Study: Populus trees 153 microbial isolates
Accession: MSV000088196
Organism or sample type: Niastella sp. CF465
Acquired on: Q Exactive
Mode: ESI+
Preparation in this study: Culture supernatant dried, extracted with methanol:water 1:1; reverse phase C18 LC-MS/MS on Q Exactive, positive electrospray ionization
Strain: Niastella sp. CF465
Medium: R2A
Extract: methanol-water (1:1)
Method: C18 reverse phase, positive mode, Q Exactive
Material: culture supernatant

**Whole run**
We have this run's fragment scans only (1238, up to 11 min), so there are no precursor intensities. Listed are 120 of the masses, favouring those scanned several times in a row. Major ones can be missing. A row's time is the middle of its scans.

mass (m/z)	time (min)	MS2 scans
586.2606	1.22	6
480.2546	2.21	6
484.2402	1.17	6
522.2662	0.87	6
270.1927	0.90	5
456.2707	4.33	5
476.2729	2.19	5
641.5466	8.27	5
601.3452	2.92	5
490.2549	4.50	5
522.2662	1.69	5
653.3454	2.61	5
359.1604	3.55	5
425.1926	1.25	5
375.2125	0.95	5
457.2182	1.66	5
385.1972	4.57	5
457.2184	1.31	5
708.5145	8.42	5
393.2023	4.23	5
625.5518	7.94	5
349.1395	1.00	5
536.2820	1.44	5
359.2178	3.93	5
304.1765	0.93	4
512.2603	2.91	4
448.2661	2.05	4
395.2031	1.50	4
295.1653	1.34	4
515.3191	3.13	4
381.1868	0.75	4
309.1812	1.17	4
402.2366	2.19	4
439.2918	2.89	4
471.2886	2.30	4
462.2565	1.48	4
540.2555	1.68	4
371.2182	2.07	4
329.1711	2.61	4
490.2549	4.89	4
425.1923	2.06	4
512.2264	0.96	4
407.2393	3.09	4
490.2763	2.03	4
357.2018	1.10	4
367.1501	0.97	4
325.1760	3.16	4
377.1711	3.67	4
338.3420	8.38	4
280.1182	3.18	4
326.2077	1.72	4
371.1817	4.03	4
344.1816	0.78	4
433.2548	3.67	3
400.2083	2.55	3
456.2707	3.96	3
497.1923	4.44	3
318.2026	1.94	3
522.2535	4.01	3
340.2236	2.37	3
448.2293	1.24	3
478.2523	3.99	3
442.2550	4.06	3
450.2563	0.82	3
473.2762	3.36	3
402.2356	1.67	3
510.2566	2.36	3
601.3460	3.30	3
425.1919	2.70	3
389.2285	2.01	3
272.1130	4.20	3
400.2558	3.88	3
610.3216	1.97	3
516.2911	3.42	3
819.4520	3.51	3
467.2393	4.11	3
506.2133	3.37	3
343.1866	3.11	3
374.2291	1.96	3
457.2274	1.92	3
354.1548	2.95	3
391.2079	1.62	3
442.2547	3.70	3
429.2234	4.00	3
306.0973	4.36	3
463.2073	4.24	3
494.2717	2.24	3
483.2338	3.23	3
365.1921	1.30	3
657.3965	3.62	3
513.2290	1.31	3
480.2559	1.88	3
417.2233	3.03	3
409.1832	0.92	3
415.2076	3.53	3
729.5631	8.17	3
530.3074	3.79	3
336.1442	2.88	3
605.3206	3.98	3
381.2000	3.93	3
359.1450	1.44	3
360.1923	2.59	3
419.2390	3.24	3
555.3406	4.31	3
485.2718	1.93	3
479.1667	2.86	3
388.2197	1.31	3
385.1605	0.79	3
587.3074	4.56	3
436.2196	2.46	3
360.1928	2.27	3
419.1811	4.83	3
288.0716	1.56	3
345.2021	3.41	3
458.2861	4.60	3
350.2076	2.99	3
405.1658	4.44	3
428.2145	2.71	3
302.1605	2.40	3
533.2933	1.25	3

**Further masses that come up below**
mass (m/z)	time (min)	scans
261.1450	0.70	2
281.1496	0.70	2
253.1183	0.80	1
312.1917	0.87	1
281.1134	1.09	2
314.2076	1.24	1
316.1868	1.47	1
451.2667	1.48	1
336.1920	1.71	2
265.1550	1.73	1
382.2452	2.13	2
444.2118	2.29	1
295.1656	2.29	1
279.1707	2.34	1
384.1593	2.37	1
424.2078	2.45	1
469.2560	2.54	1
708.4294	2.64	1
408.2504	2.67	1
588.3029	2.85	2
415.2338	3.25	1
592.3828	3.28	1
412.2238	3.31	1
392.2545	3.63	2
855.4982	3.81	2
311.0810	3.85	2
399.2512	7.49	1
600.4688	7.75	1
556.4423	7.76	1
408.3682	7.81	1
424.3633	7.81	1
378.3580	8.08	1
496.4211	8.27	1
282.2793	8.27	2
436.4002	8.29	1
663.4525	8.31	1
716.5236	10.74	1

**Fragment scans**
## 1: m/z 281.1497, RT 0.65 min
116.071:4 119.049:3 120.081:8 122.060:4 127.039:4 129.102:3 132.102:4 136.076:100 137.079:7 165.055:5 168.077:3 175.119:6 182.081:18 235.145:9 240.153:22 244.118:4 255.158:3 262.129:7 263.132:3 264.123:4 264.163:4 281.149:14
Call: [M+H]+ of C14H20N2O4; a weak lead is Tyrosyl-Valine, CC(C)C(NC(=O)C(N)Cc1ccc(O)cc1)C(=O)O or something close to it. Likely class: Carboxylic acids and derivatives.
Peaks:
- 281.149 precursor
- 264.123 C14H18NO4+
- 235.145 C13H19N2O2+
- 182.081 C9H12NO3+
- 165.055 C9H9O3+
- 136.076 C8H10NO+
- 122.060 C7H8NO+

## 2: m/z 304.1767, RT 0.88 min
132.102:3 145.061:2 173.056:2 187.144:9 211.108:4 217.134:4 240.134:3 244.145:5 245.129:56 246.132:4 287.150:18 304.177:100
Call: [M+H]+ of C15H21N5O2; a weak lead is N=C(N)NCCCC1NC(=O)C(Cc2ccccc2)NC1=O or something close to it. Likely class: Carboxylic acids and derivatives.
Peaks:
- 304.177 precursor
- 287.150 C15H19N4O2+
- 245.129 C14H17N2O2+
- 244.145 C14H18N3O+
- 217.134 C13H17N2O+
- 187.144 C9H19N2O2+
- 132.102 C6H14NO2+

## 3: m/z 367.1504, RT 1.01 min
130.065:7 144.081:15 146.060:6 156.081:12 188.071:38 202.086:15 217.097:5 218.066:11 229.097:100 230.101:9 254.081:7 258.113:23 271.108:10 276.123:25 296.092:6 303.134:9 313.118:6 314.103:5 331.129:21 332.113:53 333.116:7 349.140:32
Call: [M+H]+ of C17H22N2O7; probably 1-beta-D-Glucopyranosyl-L-tryptophan, NC(Cc1cn(C2OC(CO)C(O)C(O)C2O)c2ccccc12)C(=O)O or a near isomer.
Peaks:
- 349.140 C17H21N2O6+
- 332.113 C17H18NO6+
- 331.129 C17H19N2O5+
- 314.103 C17H16NO5+
- 313.118 C17H17N2O4+
- 303.134 C16H19N2O4+
- 296.092 C17H14NO4+
- 276.123 C15H18NO4+
- 271.108 C15H15N2O3+
- 258.113 C15H16NO3+
- 254.081 C15H12NO3+
- 229.097 C13H13N2O2+
- 218.066 C8H12NO6+
- 217.097 C12H13N2O2+
- 202.086 C12H12NO2+
- 188.071 C11H10NO2+
- 156.081 C11H10N+
- 146.060 C9H8NO+
- 144.081 C10H10N+
- 130.065 C9H8N+

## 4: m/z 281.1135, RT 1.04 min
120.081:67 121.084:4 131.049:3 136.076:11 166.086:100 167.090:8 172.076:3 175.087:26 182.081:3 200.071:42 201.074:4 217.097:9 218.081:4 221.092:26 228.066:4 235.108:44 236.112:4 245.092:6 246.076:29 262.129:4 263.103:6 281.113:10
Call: Level 2: Asp-Phe | C13H16N2O5 | [M+H]+ | NC(CC(=O)O)C(=O)NC(Cc1ccccc1)C(=O)O. Class: Organic acids and derivatives / Carboxylic acids and derivatives.
Peaks:
- 281.113 precursor
- 263.103 C13H15N2O4+
- 246.076 C13H12NO4+
- 245.092 C13H13N2O3+
- 235.108 C12H15N2O3+
- 228.066 C13H10NO3+
- 221.092 C11H13N2O3+
- 218.081 C12H12NO3+
- 217.097 C12H13N2O2+
- 200.071 C12H10NO2+
- 175.087 C10H11N2O+
- 172.076 C11H10NO+
- 166.086 C9H12NO2+
- 131.049 C9H7O+

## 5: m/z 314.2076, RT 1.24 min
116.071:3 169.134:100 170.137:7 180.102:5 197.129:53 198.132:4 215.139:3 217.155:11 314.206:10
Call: [M+H]+ of C15H27N3O4; probably Pro-Val-Val, CC(C)C(NC(=O)C(NC(=O)C1CCCN1)C(C)C)C(=O)O or a near isomer. Likely class: Polypeptides.
Peaks:
- 314.206 precursor
- 217.155 C10H21N2O3+
- 197.129 C10H17N2O2+
- 180.102 C10H14NO2+
- 169.134 C9H17N2O+

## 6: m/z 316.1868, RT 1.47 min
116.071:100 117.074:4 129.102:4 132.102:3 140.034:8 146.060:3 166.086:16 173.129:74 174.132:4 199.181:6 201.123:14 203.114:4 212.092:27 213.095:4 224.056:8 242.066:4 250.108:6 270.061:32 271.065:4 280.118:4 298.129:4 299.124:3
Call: [M+H]+ of C14H25N3O5; a weak lead is Leu-Ser-Pro, CC(C)CC(N)C(=O)NC(CO)C(=O)N1CCCC1C(=O)O or something close to it. Likely class: Carboxylic acids and derivatives.
Peaks:
- 212.092 C10H14NO4+
- 201.123 C9H17N2O3+
- 199.181 C11H23N2O+
- 173.129 C8H17N2O2+
- 166.086 C9H12NO2+
- 140.034 C6H6NO3+
- 116.071 C5H10NO2+

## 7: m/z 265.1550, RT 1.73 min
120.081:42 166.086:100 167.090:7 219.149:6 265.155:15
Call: [M+H]+ of C14H20N2O3; a weak lead is 2-(5-aminopentanoylamino)-3-phenylpropanoic acid, NCCCCC(=O)NC(Cc1ccccc1)C(=O)O or something close to it. Likely class: Carboxylic acids and derivatives.
Candidates for C14H20N2O3 [M+H]+, with the chance of each:
- 2-(5-aminopentanoylamino)-3-phenylpropanoic acid, NCCCCC(=O)NC(Cc1ccccc1)C(=O)O (13%)
- 2-(4-aminopentanoylamino)-3-phenylpropanoic acid, CC(N)CCC(=O)NC(Cc1ccccc1)C(=O)O (11%)
- 2-[(4-amino-2-methylbutanoyl)amino]-3-phenylpropanoic acid, CC(CCN)C(=O)NC(Cc1ccccc1)C(=O)O (4%)
- other (72%)
Peaks:
- 265.155 precursor
- 219.149 C13H19N2O+
- 166.086 C9H12NO2+

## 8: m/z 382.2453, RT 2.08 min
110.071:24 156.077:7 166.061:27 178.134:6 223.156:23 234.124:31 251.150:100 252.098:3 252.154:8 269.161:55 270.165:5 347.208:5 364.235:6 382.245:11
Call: [M+H]+ of C18H31N5O4; a weak lead is CCC(C)C(N)C(=O)NC(Cc1cnc[nH]1)C(=O)NC(CC(C)C)C(=O)O or something close to it. Likely class: Polypeptides.
Peaks:
- 382.245 precursor
- 364.235 C18H30N5O3+
- 347.208 C18H27N4O3+
- 269.161 C12H21N4O3+
- 251.150 C12H19N4O2+
- 234.124 C12H16N3O2+
- 223.156 C11H19N4O+
- 178.134 C10H16N3+
- 166.061 C7H8N3O2+
- 156.077 C6H10N3O2+
- 110.071 C5H8N3+

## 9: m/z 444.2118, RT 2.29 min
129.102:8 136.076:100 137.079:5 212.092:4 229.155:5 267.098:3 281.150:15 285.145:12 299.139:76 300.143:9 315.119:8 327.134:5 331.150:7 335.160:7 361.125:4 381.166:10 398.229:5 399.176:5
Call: [M+H]+ of C23H29N3O6; a weak lead is Tyr-Tyr-Val, CC(C)C(NC(=O)C(Cc1ccc(O)cc1)NC(=O)C(N)Cc1ccc(O)cc1)C(=O)O or something close to it.
Peaks:
- 335.160 C17H23N2O5+
- 327.134 C18H19N2O4+
- 299.139 C17H19N2O3+
- 285.145 C13H21N2O5+
- 281.150 C14H21N2O4+
- 229.155 C11H21N2O3+
- 136.076 C8H10NO+

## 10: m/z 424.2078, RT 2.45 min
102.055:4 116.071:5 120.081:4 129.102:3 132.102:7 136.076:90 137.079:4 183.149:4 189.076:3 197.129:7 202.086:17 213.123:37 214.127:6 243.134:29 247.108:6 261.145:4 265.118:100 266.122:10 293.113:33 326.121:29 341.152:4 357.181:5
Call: [M+H]+ of C20H29N3O7; a weak lead is Tyr-Leu-Glu, CC(C)CC(NC(=O)C(N)Cc1ccc(O)cc1)C(=O)NC(CCC(=O)O)C(=O)O or something close to it.
Peaks:
- 293.113 C14H17N2O5+
- 265.118 C13H17N2O4+
- 247.108 C13H15N2O3+
- 243.134 C11H19N2O4+
- 213.123 C10H17N2O3+
- 202.086 C12H12NO2+
- 197.129 C10H17N2O2+
- 136.076 C8H10NO+
- 132.102 C6H14NO2+
- 116.071 C5H10NO2+
- 102.055 C4H8NO2+

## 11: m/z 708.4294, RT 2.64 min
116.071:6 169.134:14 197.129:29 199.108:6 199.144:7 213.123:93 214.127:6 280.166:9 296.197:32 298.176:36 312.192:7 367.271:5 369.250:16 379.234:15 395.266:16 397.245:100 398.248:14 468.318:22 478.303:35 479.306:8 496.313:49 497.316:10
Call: [M+H]+ of C34H57N7O9; probably CC(C)C(NC(=O)C(NC(=O)C1CCCN1C(=O)C(N)C(C)O)C(C)C)C(=O)NC(C(=O)N1CCCC1C(=O)N1CCCC1C(=O)O)C(C)C or a near isomer. Likely class: Polypeptides.
Peaks:
- 496.313 C24H42N5O6+
- 312.192 C15H26N3O4+
- 298.176 C14H24N3O4+
- 296.197 C15H26N3O3+
- 280.166 C14H22N3O3+
- 213.123 C10H17N2O3+
- 199.144 C10H19N2O2+
- 199.108 C9H15N2O3+
- 197.129 C10H17N2O2+
- 169.134 C9H17N2O+
- 116.071 C5H10NO2+

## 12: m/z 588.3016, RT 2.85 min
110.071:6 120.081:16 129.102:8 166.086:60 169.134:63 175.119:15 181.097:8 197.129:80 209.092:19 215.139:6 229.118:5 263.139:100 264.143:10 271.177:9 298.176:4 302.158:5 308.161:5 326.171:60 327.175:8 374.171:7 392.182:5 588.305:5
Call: [M+H]+ of C29H41N5O8; probably CC(C)C(NC(=O)C1CCCN1)C(=O)NC(CCC(=O)O)C(=O)N1CCCC1C(=O)NC(Cc1ccccc1)C(=O)O or a near isomer. Likely class: Polypeptides.
Peaks:
- 588.305 precursor
- 392.182 C19H26N3O6+
- 374.171 C19H24N3O5+
- 326.171 C15H24N3O5+
- 308.161 C15H22N3O4+
- 298.176 C14H24N3O4+
- 271.177 C12H23N4O3+
- 263.139 C14H19N2O3+
- 229.118 C10H17N2O4+
- 215.139 C10H19N2O3+
- 209.092 C10H13N2O3+
- 197.129 C10H17N2O2+
- 181.097 C9H13N2O2+
- 175.119 C6H15N4O2+
- 169.134 C9H17N2O+
- 166.086 C9H12NO2+
- 110.071 C5H8N3+

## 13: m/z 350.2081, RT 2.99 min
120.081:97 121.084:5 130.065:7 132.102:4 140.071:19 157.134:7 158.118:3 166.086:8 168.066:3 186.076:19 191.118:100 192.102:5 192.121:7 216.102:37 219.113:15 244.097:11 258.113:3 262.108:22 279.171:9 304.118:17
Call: [M+H]+ of C18H27N3O4; a weak lead is Leu-Ala-Phe, CC(C)CC(N)C(=O)NC(C)C(=O)NC(Cc1ccccc1)C(=O)O or something close to it.
Peaks:
- 279.171 C15H23N2O3+
- 262.108 C14H16NO4+
- 219.113 C12H15N2O2+
- 216.102 C13H14NO2+
- 192.102 C11H14NO2+
- 191.118 C11H15N2O+
- 186.076 C8H12NO4+
- 166.086 C9H12NO2+
- 157.134 C8H17N2O+
- 140.071 C7H10NO2+
- 132.102 C6H14NO2+
- 130.065 C9H8N+

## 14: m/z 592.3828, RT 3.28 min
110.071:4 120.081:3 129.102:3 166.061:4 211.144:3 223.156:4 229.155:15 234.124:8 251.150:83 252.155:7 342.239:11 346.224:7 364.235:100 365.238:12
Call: [M+H]+ of C29H49N7O6; a weak lead is CCC(C)C(NC(=O)C1CCCN1C(=O)C(Cc1cnc[nH]1)NC(=O)C(CC(C)C)NC(=O)C(N)CC(C)C)C(=O)O or something close to it. Likely class: Polypeptides.
Peaks:
- 364.235 C18H30N5O3+
- 251.150 C12H19N4O2+
- 234.124 C12H16N3O2+
- 229.155 C11H21N2O3+
- 223.156 C11H19N4O+
- 110.071 C5H8N3+

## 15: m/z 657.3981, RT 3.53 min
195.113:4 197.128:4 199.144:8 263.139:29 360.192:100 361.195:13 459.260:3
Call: [M+H]+ of C34H52N6O7; probably CC(C)C(N)C(=O)NC(C(=O)NC(C(=O)N1CCCC1C(=O)N1CCCC1C(=O)NC(Cc1ccccc1)C(=O)O)C(C)C)C(C)C or a near isomer. Likely class: Polypeptides.
Peaks:
- 360.192 C19H26N3O4+
- 263.139 C14H19N2O3+
- 199.144 C10H19N2O2+
- 197.128 C10H17N2O2+

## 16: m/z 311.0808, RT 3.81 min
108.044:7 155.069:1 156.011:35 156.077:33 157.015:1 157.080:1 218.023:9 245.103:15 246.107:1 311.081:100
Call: [M+H]+, C12H14N4O4S, COc1cc(NS(=O)(=O)c2ccc(N)cc2)nc(OC)n1, Sulfadimethoxine [level 2]. Compound class: Benzene and substituted derivatives.
Peaks:
- 311.081 precursor
- 245.103 C12H13N4O2+
- 218.023 C6H8N3O4S+
- 156.077 C6H10N3O2+
- 156.011 C6H6NO2S+
- 108.044 C6H6NO+

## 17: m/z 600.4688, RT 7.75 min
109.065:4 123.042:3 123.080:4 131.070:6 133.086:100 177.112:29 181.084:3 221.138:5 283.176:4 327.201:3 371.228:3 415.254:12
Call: [M+NH4]+ of C30H62O10; probably Polidocanol, CCCCCCCCCCCCOCCOCCOCCOCCOCCOCCOCCOCCOCCO or a near isomer. Likely class: Organooxygen compounds.
Peaks:
- 415.254 C18H39O10+
- 221.138 C10H21O5+
- 177.112 C8H17O4+
- 133.086 C6H13O3+
- 131.070 C6H11O3+
- 123.080 C8H11O+

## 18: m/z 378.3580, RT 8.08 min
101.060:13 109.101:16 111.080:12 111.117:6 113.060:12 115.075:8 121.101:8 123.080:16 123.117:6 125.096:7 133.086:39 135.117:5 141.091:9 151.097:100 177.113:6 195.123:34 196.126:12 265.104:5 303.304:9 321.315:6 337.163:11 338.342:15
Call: [M+NH4]+ of C21H44O4; a weak lead is 2-[2-(2-pentadecoxyethoxy)ethoxy]ethanol, CCCCCCCCCCCCCCCOCCOCCOCCO or something close to it.
Peaks:
- 151.097 C6H15O4+
- 141.091 C8H13O2+
- 135.117 C10H15+
- 125.096 C8H13O+
- 123.117 C9H15+
- 123.080 C8H11O+
- 121.101 C9H13+
- 115.075 C6H11O2+
- 113.060 C6H9O2+
- 111.117 C8H15+
- 111.080 C7H11O+
- 109.101 C8H13+
- 101.060 C5H9O2+

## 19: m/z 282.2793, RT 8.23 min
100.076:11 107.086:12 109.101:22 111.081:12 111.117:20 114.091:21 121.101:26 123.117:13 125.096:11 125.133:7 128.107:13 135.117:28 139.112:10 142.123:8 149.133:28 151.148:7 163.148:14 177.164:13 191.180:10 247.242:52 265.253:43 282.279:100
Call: A weak lead: FA 18:1 amide, C18H35NO, [M+H]+.
Peaks:
- 282.279 precursor
- 265.253 C18H33O+
- 247.242 C18H31+
- 151.148 C11H19+
- 149.133 C11H17+
- 142.123 C8H16NO+
- 139.112 C9H15O+
- 135.117 C10H15+
- 128.107 C7H14NO+
- 125.133 C9H17+
- 125.096 C8H13O+
- 123.117 C9H15+
- 121.101 C9H13+
- 114.091 C6H12NO+
- 111.117 C8H15+
- 111.081 C7H11O+
- 109.101 C8H13+
- 107.086 C8H11+
- 100.076 C5H10NO+

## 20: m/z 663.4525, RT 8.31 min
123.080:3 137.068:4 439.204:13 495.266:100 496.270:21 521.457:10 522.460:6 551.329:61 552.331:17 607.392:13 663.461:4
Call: [M+H]+ of C42H63O4P, probably Tris(2,4-di-tert-butylphenyl)phosphate, CC(C)(C)c1ccc(OP(=O)(Oc2ccc(C(C)(C)C)cc2C(C)(C)C)Oc2ccc(C(C)(C)C)cc2C(C)(C)C)c(C(C)(C)C)c1. Likely class: Organic phosphoric acids and derivatives.
Candidates for C42H63O4P [M+H]+, with the chance of each:
- Tris(2,4-di-tert-butylphenyl)phosphate, CC(C)(C)c1ccc(OP(=O)(Oc2ccc(C(C)(C)C)cc2C(C)(C)C)Oc2ccc(C(C)(C)C)cc2C(C)(C)C)c(C(C)(C)C)c1 (81%)
- other (19%)
Peaks:
- 663.461 precursor
- 607.392 C38H56O4P+
- 551.329 C34H48O4P+
- 495.266 C30H40O4P+
- 439.204 C26H32O4P+

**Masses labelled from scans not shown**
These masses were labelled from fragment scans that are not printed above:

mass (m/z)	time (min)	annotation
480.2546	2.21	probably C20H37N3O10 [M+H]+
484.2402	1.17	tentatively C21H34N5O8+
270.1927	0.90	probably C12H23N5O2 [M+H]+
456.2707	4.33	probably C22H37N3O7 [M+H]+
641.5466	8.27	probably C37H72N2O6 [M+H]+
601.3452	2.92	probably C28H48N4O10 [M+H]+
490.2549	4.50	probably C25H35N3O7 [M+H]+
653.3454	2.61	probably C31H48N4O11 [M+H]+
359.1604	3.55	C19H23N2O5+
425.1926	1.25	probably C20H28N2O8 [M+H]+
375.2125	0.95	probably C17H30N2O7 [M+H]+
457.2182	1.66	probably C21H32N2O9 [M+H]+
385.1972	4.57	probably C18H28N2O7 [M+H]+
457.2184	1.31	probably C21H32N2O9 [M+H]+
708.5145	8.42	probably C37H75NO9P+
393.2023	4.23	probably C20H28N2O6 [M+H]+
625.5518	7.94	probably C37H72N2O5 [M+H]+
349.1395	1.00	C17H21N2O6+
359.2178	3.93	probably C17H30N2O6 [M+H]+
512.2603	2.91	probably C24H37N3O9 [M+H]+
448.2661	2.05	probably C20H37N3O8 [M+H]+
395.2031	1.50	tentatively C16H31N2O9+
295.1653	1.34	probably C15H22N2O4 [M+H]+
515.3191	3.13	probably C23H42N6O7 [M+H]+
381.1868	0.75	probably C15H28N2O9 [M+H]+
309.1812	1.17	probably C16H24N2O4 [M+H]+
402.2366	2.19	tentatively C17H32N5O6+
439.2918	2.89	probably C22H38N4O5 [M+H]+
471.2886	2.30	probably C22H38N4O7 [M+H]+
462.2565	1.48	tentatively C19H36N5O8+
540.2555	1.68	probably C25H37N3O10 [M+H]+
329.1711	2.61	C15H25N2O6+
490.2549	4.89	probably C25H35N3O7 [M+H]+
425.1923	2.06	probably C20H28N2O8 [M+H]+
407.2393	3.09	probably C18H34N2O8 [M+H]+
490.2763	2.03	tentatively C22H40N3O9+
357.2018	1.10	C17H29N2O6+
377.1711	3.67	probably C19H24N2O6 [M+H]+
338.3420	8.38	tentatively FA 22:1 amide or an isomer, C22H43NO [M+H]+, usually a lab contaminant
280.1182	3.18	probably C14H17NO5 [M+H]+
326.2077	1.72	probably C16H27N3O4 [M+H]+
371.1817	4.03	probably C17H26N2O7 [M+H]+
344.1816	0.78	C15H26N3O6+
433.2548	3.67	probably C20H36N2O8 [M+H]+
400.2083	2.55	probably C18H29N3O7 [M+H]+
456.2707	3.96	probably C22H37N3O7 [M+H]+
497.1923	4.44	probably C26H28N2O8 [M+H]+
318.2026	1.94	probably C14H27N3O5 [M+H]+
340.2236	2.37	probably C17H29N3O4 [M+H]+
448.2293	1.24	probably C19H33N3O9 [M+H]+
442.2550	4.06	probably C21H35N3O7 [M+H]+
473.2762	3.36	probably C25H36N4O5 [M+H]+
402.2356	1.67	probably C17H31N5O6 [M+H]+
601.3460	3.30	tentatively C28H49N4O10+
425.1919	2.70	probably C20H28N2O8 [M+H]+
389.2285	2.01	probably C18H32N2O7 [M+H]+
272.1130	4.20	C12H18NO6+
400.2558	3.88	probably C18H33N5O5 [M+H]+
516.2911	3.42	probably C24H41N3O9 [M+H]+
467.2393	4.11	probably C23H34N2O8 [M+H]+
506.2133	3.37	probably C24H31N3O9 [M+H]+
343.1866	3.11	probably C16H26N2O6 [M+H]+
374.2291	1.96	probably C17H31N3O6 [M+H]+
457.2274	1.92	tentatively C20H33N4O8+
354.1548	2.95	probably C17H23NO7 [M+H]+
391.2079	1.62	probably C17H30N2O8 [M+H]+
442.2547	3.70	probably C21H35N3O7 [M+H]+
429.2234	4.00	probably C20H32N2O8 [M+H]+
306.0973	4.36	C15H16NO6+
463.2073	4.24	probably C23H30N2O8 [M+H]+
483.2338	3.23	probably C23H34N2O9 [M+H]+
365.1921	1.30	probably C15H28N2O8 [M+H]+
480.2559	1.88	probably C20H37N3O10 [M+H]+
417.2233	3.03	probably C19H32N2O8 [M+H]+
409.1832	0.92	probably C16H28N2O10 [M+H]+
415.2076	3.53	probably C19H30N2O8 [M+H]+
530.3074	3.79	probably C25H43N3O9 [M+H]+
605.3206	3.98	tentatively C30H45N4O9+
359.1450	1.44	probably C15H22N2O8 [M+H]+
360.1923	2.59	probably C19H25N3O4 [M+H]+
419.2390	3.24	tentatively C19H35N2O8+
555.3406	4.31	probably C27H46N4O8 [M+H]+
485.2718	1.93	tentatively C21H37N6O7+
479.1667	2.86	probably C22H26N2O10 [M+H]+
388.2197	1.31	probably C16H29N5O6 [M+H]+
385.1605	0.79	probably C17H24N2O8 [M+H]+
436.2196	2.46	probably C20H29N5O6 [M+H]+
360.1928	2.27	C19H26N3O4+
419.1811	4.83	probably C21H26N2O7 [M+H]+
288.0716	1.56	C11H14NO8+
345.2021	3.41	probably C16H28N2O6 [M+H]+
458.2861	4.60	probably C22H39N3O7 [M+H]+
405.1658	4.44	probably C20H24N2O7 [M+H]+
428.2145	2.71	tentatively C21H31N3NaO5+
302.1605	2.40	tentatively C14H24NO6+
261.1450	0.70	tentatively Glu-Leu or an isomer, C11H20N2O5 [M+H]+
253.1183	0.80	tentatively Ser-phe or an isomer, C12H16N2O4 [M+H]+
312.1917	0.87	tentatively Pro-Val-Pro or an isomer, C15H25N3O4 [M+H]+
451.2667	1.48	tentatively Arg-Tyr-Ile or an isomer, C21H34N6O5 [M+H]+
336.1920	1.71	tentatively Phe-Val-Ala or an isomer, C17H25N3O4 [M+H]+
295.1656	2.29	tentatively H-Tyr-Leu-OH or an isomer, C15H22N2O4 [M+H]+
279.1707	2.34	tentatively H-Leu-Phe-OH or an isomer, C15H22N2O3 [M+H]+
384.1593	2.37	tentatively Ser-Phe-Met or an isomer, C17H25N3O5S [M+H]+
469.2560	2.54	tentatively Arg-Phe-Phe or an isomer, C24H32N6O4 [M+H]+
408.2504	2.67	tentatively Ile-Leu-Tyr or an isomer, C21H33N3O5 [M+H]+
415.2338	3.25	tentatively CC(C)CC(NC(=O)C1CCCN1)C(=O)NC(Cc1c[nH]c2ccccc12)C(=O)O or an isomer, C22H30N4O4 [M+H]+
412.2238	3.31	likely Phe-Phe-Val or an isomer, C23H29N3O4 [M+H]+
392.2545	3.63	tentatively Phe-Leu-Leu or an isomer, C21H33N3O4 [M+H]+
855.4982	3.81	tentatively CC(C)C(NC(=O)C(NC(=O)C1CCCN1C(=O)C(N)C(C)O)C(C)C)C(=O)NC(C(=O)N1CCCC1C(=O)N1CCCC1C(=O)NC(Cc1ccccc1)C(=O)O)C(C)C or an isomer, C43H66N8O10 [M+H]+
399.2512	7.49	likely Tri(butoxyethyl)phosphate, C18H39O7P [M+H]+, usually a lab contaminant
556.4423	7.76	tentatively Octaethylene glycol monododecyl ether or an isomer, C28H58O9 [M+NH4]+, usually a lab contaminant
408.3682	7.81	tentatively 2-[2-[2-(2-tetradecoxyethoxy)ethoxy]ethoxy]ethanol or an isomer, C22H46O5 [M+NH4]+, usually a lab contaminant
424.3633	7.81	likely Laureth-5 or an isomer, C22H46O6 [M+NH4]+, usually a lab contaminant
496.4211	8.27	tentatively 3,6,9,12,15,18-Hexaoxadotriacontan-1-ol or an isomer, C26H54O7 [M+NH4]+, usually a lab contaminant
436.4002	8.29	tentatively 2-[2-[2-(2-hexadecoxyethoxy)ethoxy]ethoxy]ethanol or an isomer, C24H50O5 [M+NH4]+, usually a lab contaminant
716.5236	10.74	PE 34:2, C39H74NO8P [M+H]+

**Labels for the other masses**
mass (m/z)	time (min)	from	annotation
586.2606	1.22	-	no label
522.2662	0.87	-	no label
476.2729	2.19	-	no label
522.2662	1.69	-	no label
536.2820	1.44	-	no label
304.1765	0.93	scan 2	tentatively N=C(N)NCCCC1NC(=O)C(Cc2ccccc2)NC1=O or an isomer, C15H21N5O2 [M+H]+
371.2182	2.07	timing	probably [M+H-H2O]+ of the molecule that gives 389.2285 (C18H32N2O7)
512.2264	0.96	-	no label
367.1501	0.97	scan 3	likely 1-beta-D-Glucopyranosyl-L-tryptophan or an isomer, C17H22N2O7 [M+H]+
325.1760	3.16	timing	probably [M+H-H2O]+ of the molecule that gives 343.1866 (C16H26N2O6)
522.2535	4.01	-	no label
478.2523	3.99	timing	probably [M+Na]+ of the molecule that gives 456.2707 (C22H37N3O7)
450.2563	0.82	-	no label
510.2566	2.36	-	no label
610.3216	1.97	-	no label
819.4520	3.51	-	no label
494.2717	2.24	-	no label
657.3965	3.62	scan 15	likely CC(C)C(N)C(=O)NC(C(=O)NC(C(=O)N1CCCC1C(=O)N1CCCC1C(=O)NC(Cc1ccccc1)C(=O)O)C(C)C)C(C)C or an isomer, C34H52N6O7 [M+H]+
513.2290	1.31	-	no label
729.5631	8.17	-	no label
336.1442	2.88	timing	probably [M+H-H2O]+ of the molecule that gives 354.1548 (C17H23NO7)
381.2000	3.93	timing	probably [M+Na]+ of the molecule that gives 359.2178 (C17H30N2O6)
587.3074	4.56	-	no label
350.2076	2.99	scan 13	tentatively Leu-Ala-Phe or an isomer, C18H27N3O4 [M+H]+
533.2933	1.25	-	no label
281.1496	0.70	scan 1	tentatively Tyrosyl-Valine or an isomer, C14H20N2O4 [M+H]+
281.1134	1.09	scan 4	putatively Asp-Phe, C13H16N2O5 [M+H]+
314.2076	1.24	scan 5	likely Pro-Val-Val or an isomer, C15H27N3O4 [M+H]+
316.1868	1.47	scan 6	tentatively Leu-Ser-Pro or an isomer, C14H25N3O5 [M+H]+
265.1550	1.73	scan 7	tentatively 2-(5-aminopentanoylamino)-3-phenylpropanoic acid or an isomer, C14H20N2O3 [M+H]+
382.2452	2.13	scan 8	tentatively CCC(C)C(N)C(=O)NC(Cc1cnc[nH]1)C(=O)NC(CC(C)C)C(=O)O or an isomer, C18H31N5O4 [M+H]+
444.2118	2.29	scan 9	tentatively Tyr-Tyr-Val or an isomer, C23H29N3O6 [M+H]+
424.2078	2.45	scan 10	tentatively Tyr-Leu-Glu or an isomer, C20H29N3O7 [M+H]+
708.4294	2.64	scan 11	likely CC(C)C(NC(=O)C(NC(=O)C1CCCN1C(=O)C(N)C(C)O)C(C)C)C(=O)NC(C(=O)N1CCCC1C(=O)N1CCCC1C(=O)O)C(C)C or an isomer, C34H57N7O9 [M+H]+
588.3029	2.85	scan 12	likely CC(C)C(NC(=O)C1CCCN1)C(=O)NC(CCC(=O)O)C(=O)N1CCCC1C(=O)NC(Cc1ccccc1)C(=O)O or an isomer, C29H41N5O8 [M+H]+
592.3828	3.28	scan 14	tentatively CCC(C)C(NC(=O)C1CCCN1C(=O)C(Cc1cnc[nH]1)NC(=O)C(CC(C)C)NC(=O)C(N)CC(C)C)C(=O)O or an isomer, C29H49N7O6 [M+H]+
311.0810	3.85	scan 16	putatively Sulfadimethoxine, C12H14N4O4S [M+H]+, often an added standard
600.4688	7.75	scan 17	likely Polidocanol or an isomer, C30H62O10 [M+NH4]+, usually a lab contaminant
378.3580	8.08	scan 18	tentatively 2-[2-(2-pentadecoxyethoxy)ethoxy]ethanol or an isomer, C21H44O4 [M+NH4]+, usually a lab contaminant
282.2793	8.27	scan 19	tentatively FA 18:1 amide, C18H35NO [M+H]+, usually a lab contaminant
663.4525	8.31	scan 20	likely Tris(2,4-di-tert-butylphenyl)phosphate, C42H63O4P [M+H]+, usually a lab contaminant

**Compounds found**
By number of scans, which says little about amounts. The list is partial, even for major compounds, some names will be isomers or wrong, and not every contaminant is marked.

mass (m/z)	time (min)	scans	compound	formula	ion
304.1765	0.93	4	tentatively N=C(N)NCCCC1NC(=O)C(Cc2ccccc2)NC1=O or an isomer	C15H21N5O2	[M+H]+
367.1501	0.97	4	likely 1-beta-D-Glucopyranosyl-L-tryptophan or an isomer	C17H22N2O7	[M+H]+
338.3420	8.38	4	tentatively FA 22:1 amide or an isomer, usually a lab contaminant	C22H43NO	[M+H]+
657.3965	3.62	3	likely CC(C)C(N)C(=O)NC(C(=O)NC(C(=O)N1CCCC1C(=O)N1CCCC1C(=O)NC(Cc1ccccc1)C(=O)O)C(C)C)C(C)C or an isomer	C34H52N6O7	[M+H]+
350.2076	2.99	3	tentatively Leu-Ala-Phe or an isomer	C18H27N3O4	[M+H]+
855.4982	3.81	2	tentatively CC(C)C(NC(=O)C(NC(=O)C1CCCN1C(=O)C(N)C(C)O)C(C)C)C(=O)NC(C(=O)N1CCCC1C(=O)N1CCCC1C(=O)NC(Cc1ccccc1)C(=O)O)C(C)C or an isomer	C43H66N8O10	[M+H]+
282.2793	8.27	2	tentatively FA 18:1 amide, usually a lab contaminant	C18H35NO	[M+H]+
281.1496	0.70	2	tentatively Tyrosyl-Valine or an isomer	C14H20N2O4	[M+H]+
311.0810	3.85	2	putatively Sulfadimethoxine, often an added standard	C12H14N4O4S	[M+H]+
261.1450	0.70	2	tentatively Glu-Leu or an isomer	C11H20N2O5	[M+H]+
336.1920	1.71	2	tentatively Phe-Val-Ala or an isomer	C17H25N3O4	[M+H]+
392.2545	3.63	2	tentatively Phe-Leu-Leu or an isomer	C21H33N3O4	[M+H]+
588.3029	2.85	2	likely CC(C)C(NC(=O)C1CCCN1)C(=O)NC(CCC(=O)O)C(=O)N1CCCC1C(=O)NC(Cc1ccccc1)C(=O)O or an isomer	C29H41N5O8	[M+H]+
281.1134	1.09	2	putatively Asp-Phe	C13H16N2O5	[M+H]+
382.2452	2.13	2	tentatively CCC(C)C(N)C(=O)NC(Cc1cnc[nH]1)C(=O)NC(CC(C)C)C(=O)O or an isomer	C18H31N5O4	[M+H]+
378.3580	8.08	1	tentatively 2-[2-(2-pentadecoxyethoxy)ethoxy]ethanol or an isomer, usually a lab contaminant	C21H44O4	[M+NH4]+
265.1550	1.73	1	tentatively 2-(5-aminopentanoylamino)-3-phenylpropanoic acid or an isomer	C14H20N2O3	[M+H]+
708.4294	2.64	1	likely CC(C)C(NC(=O)C(NC(=O)C1CCCN1C(=O)C(N)C(C)O)C(C)C)C(=O)NC(C(=O)N1CCCC1C(=O)N1CCCC1C(=O)O)C(C)C or an isomer	C34H57N7O9	[M+H]+
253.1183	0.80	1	tentatively Ser-phe or an isomer	C12H16N2O4	[M+H]+
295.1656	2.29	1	tentatively H-Tyr-Leu-OH or an isomer	C15H22N2O4	[M+H]+
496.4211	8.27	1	tentatively 3,6,9,12,15,18-Hexaoxadotriacontan-1-ol or an isomer, usually a lab contaminant	C26H54O7	[M+NH4]+
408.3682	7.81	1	tentatively 2-[2-[2-(2-tetradecoxyethoxy)ethoxy]ethoxy]ethanol or an isomer, usually a lab contaminant	C22H46O5	[M+NH4]+
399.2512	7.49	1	likely Tri(butoxyethyl)phosphate, usually a lab contaminant	C18H39O7P	[M+H]+
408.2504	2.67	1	tentatively Ile-Leu-Tyr or an isomer	C21H33N3O5	[M+H]+
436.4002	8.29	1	tentatively 2-[2-[2-(2-hexadecoxyethoxy)ethoxy]ethoxy]ethanol or an isomer, usually a lab contaminant	C24H50O5	[M+NH4]+
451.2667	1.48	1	tentatively Arg-Tyr-Ile or an isomer	C21H34N6O5	[M+H]+
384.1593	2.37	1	tentatively Ser-Phe-Met or an isomer	C17H25N3O5S	[M+H]+
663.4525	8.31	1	likely Tris(2,4-di-tert-butylphenyl)phosphate, usually a lab contaminant	C42H63O4P	[M+H]+
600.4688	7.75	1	likely Polidocanol or an isomer, usually a lab contaminant	C30H62O10	[M+NH4]+
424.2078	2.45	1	tentatively Tyr-Leu-Glu or an isomer	C20H29N3O7	[M+H]+
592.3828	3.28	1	tentatively CCC(C)C(NC(=O)C1CCCN1C(=O)C(Cc1cnc[nH]1)NC(=O)C(CC(C)C)NC(=O)C(N)CC(C)C)C(=O)O or an isomer	C29H49N7O6	[M+H]+
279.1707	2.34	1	tentatively H-Leu-Phe-OH or an isomer	C15H22N2O3	[M+H]+
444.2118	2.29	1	tentatively Tyr-Tyr-Val or an isomer	C23H29N3O6	[M+H]+
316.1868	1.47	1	tentatively Leu-Ser-Pro or an isomer	C14H25N3O5	[M+H]+
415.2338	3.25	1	tentatively CC(C)CC(NC(=O)C1CCCN1)C(=O)NC(Cc1c[nH]c2ccccc12)C(=O)O or an isomer	C22H30N4O4	[M+H]+
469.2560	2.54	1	tentatively Arg-Phe-Phe or an isomer	C24H32N6O4	[M+H]+
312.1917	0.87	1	tentatively Pro-Val-Pro or an isomer	C15H25N3O4	[M+H]+
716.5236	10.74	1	PE 34:2	C39H74NO8P	[M+H]+
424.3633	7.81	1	likely Laureth-5 or an isomer, usually a lab contaminant	C22H46O6	[M+NH4]+
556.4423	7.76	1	tentatively Octaethylene glycol monododecyl ether or an isomer, usually a lab contaminant	C28H58O9	[M+NH4]+
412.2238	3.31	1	likely Phe-Phe-Val or an isomer	C23H29N3O4	[M+H]+
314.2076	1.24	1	likely Pro-Val-Val or an isomer	C15H27N3O4	[M+H]+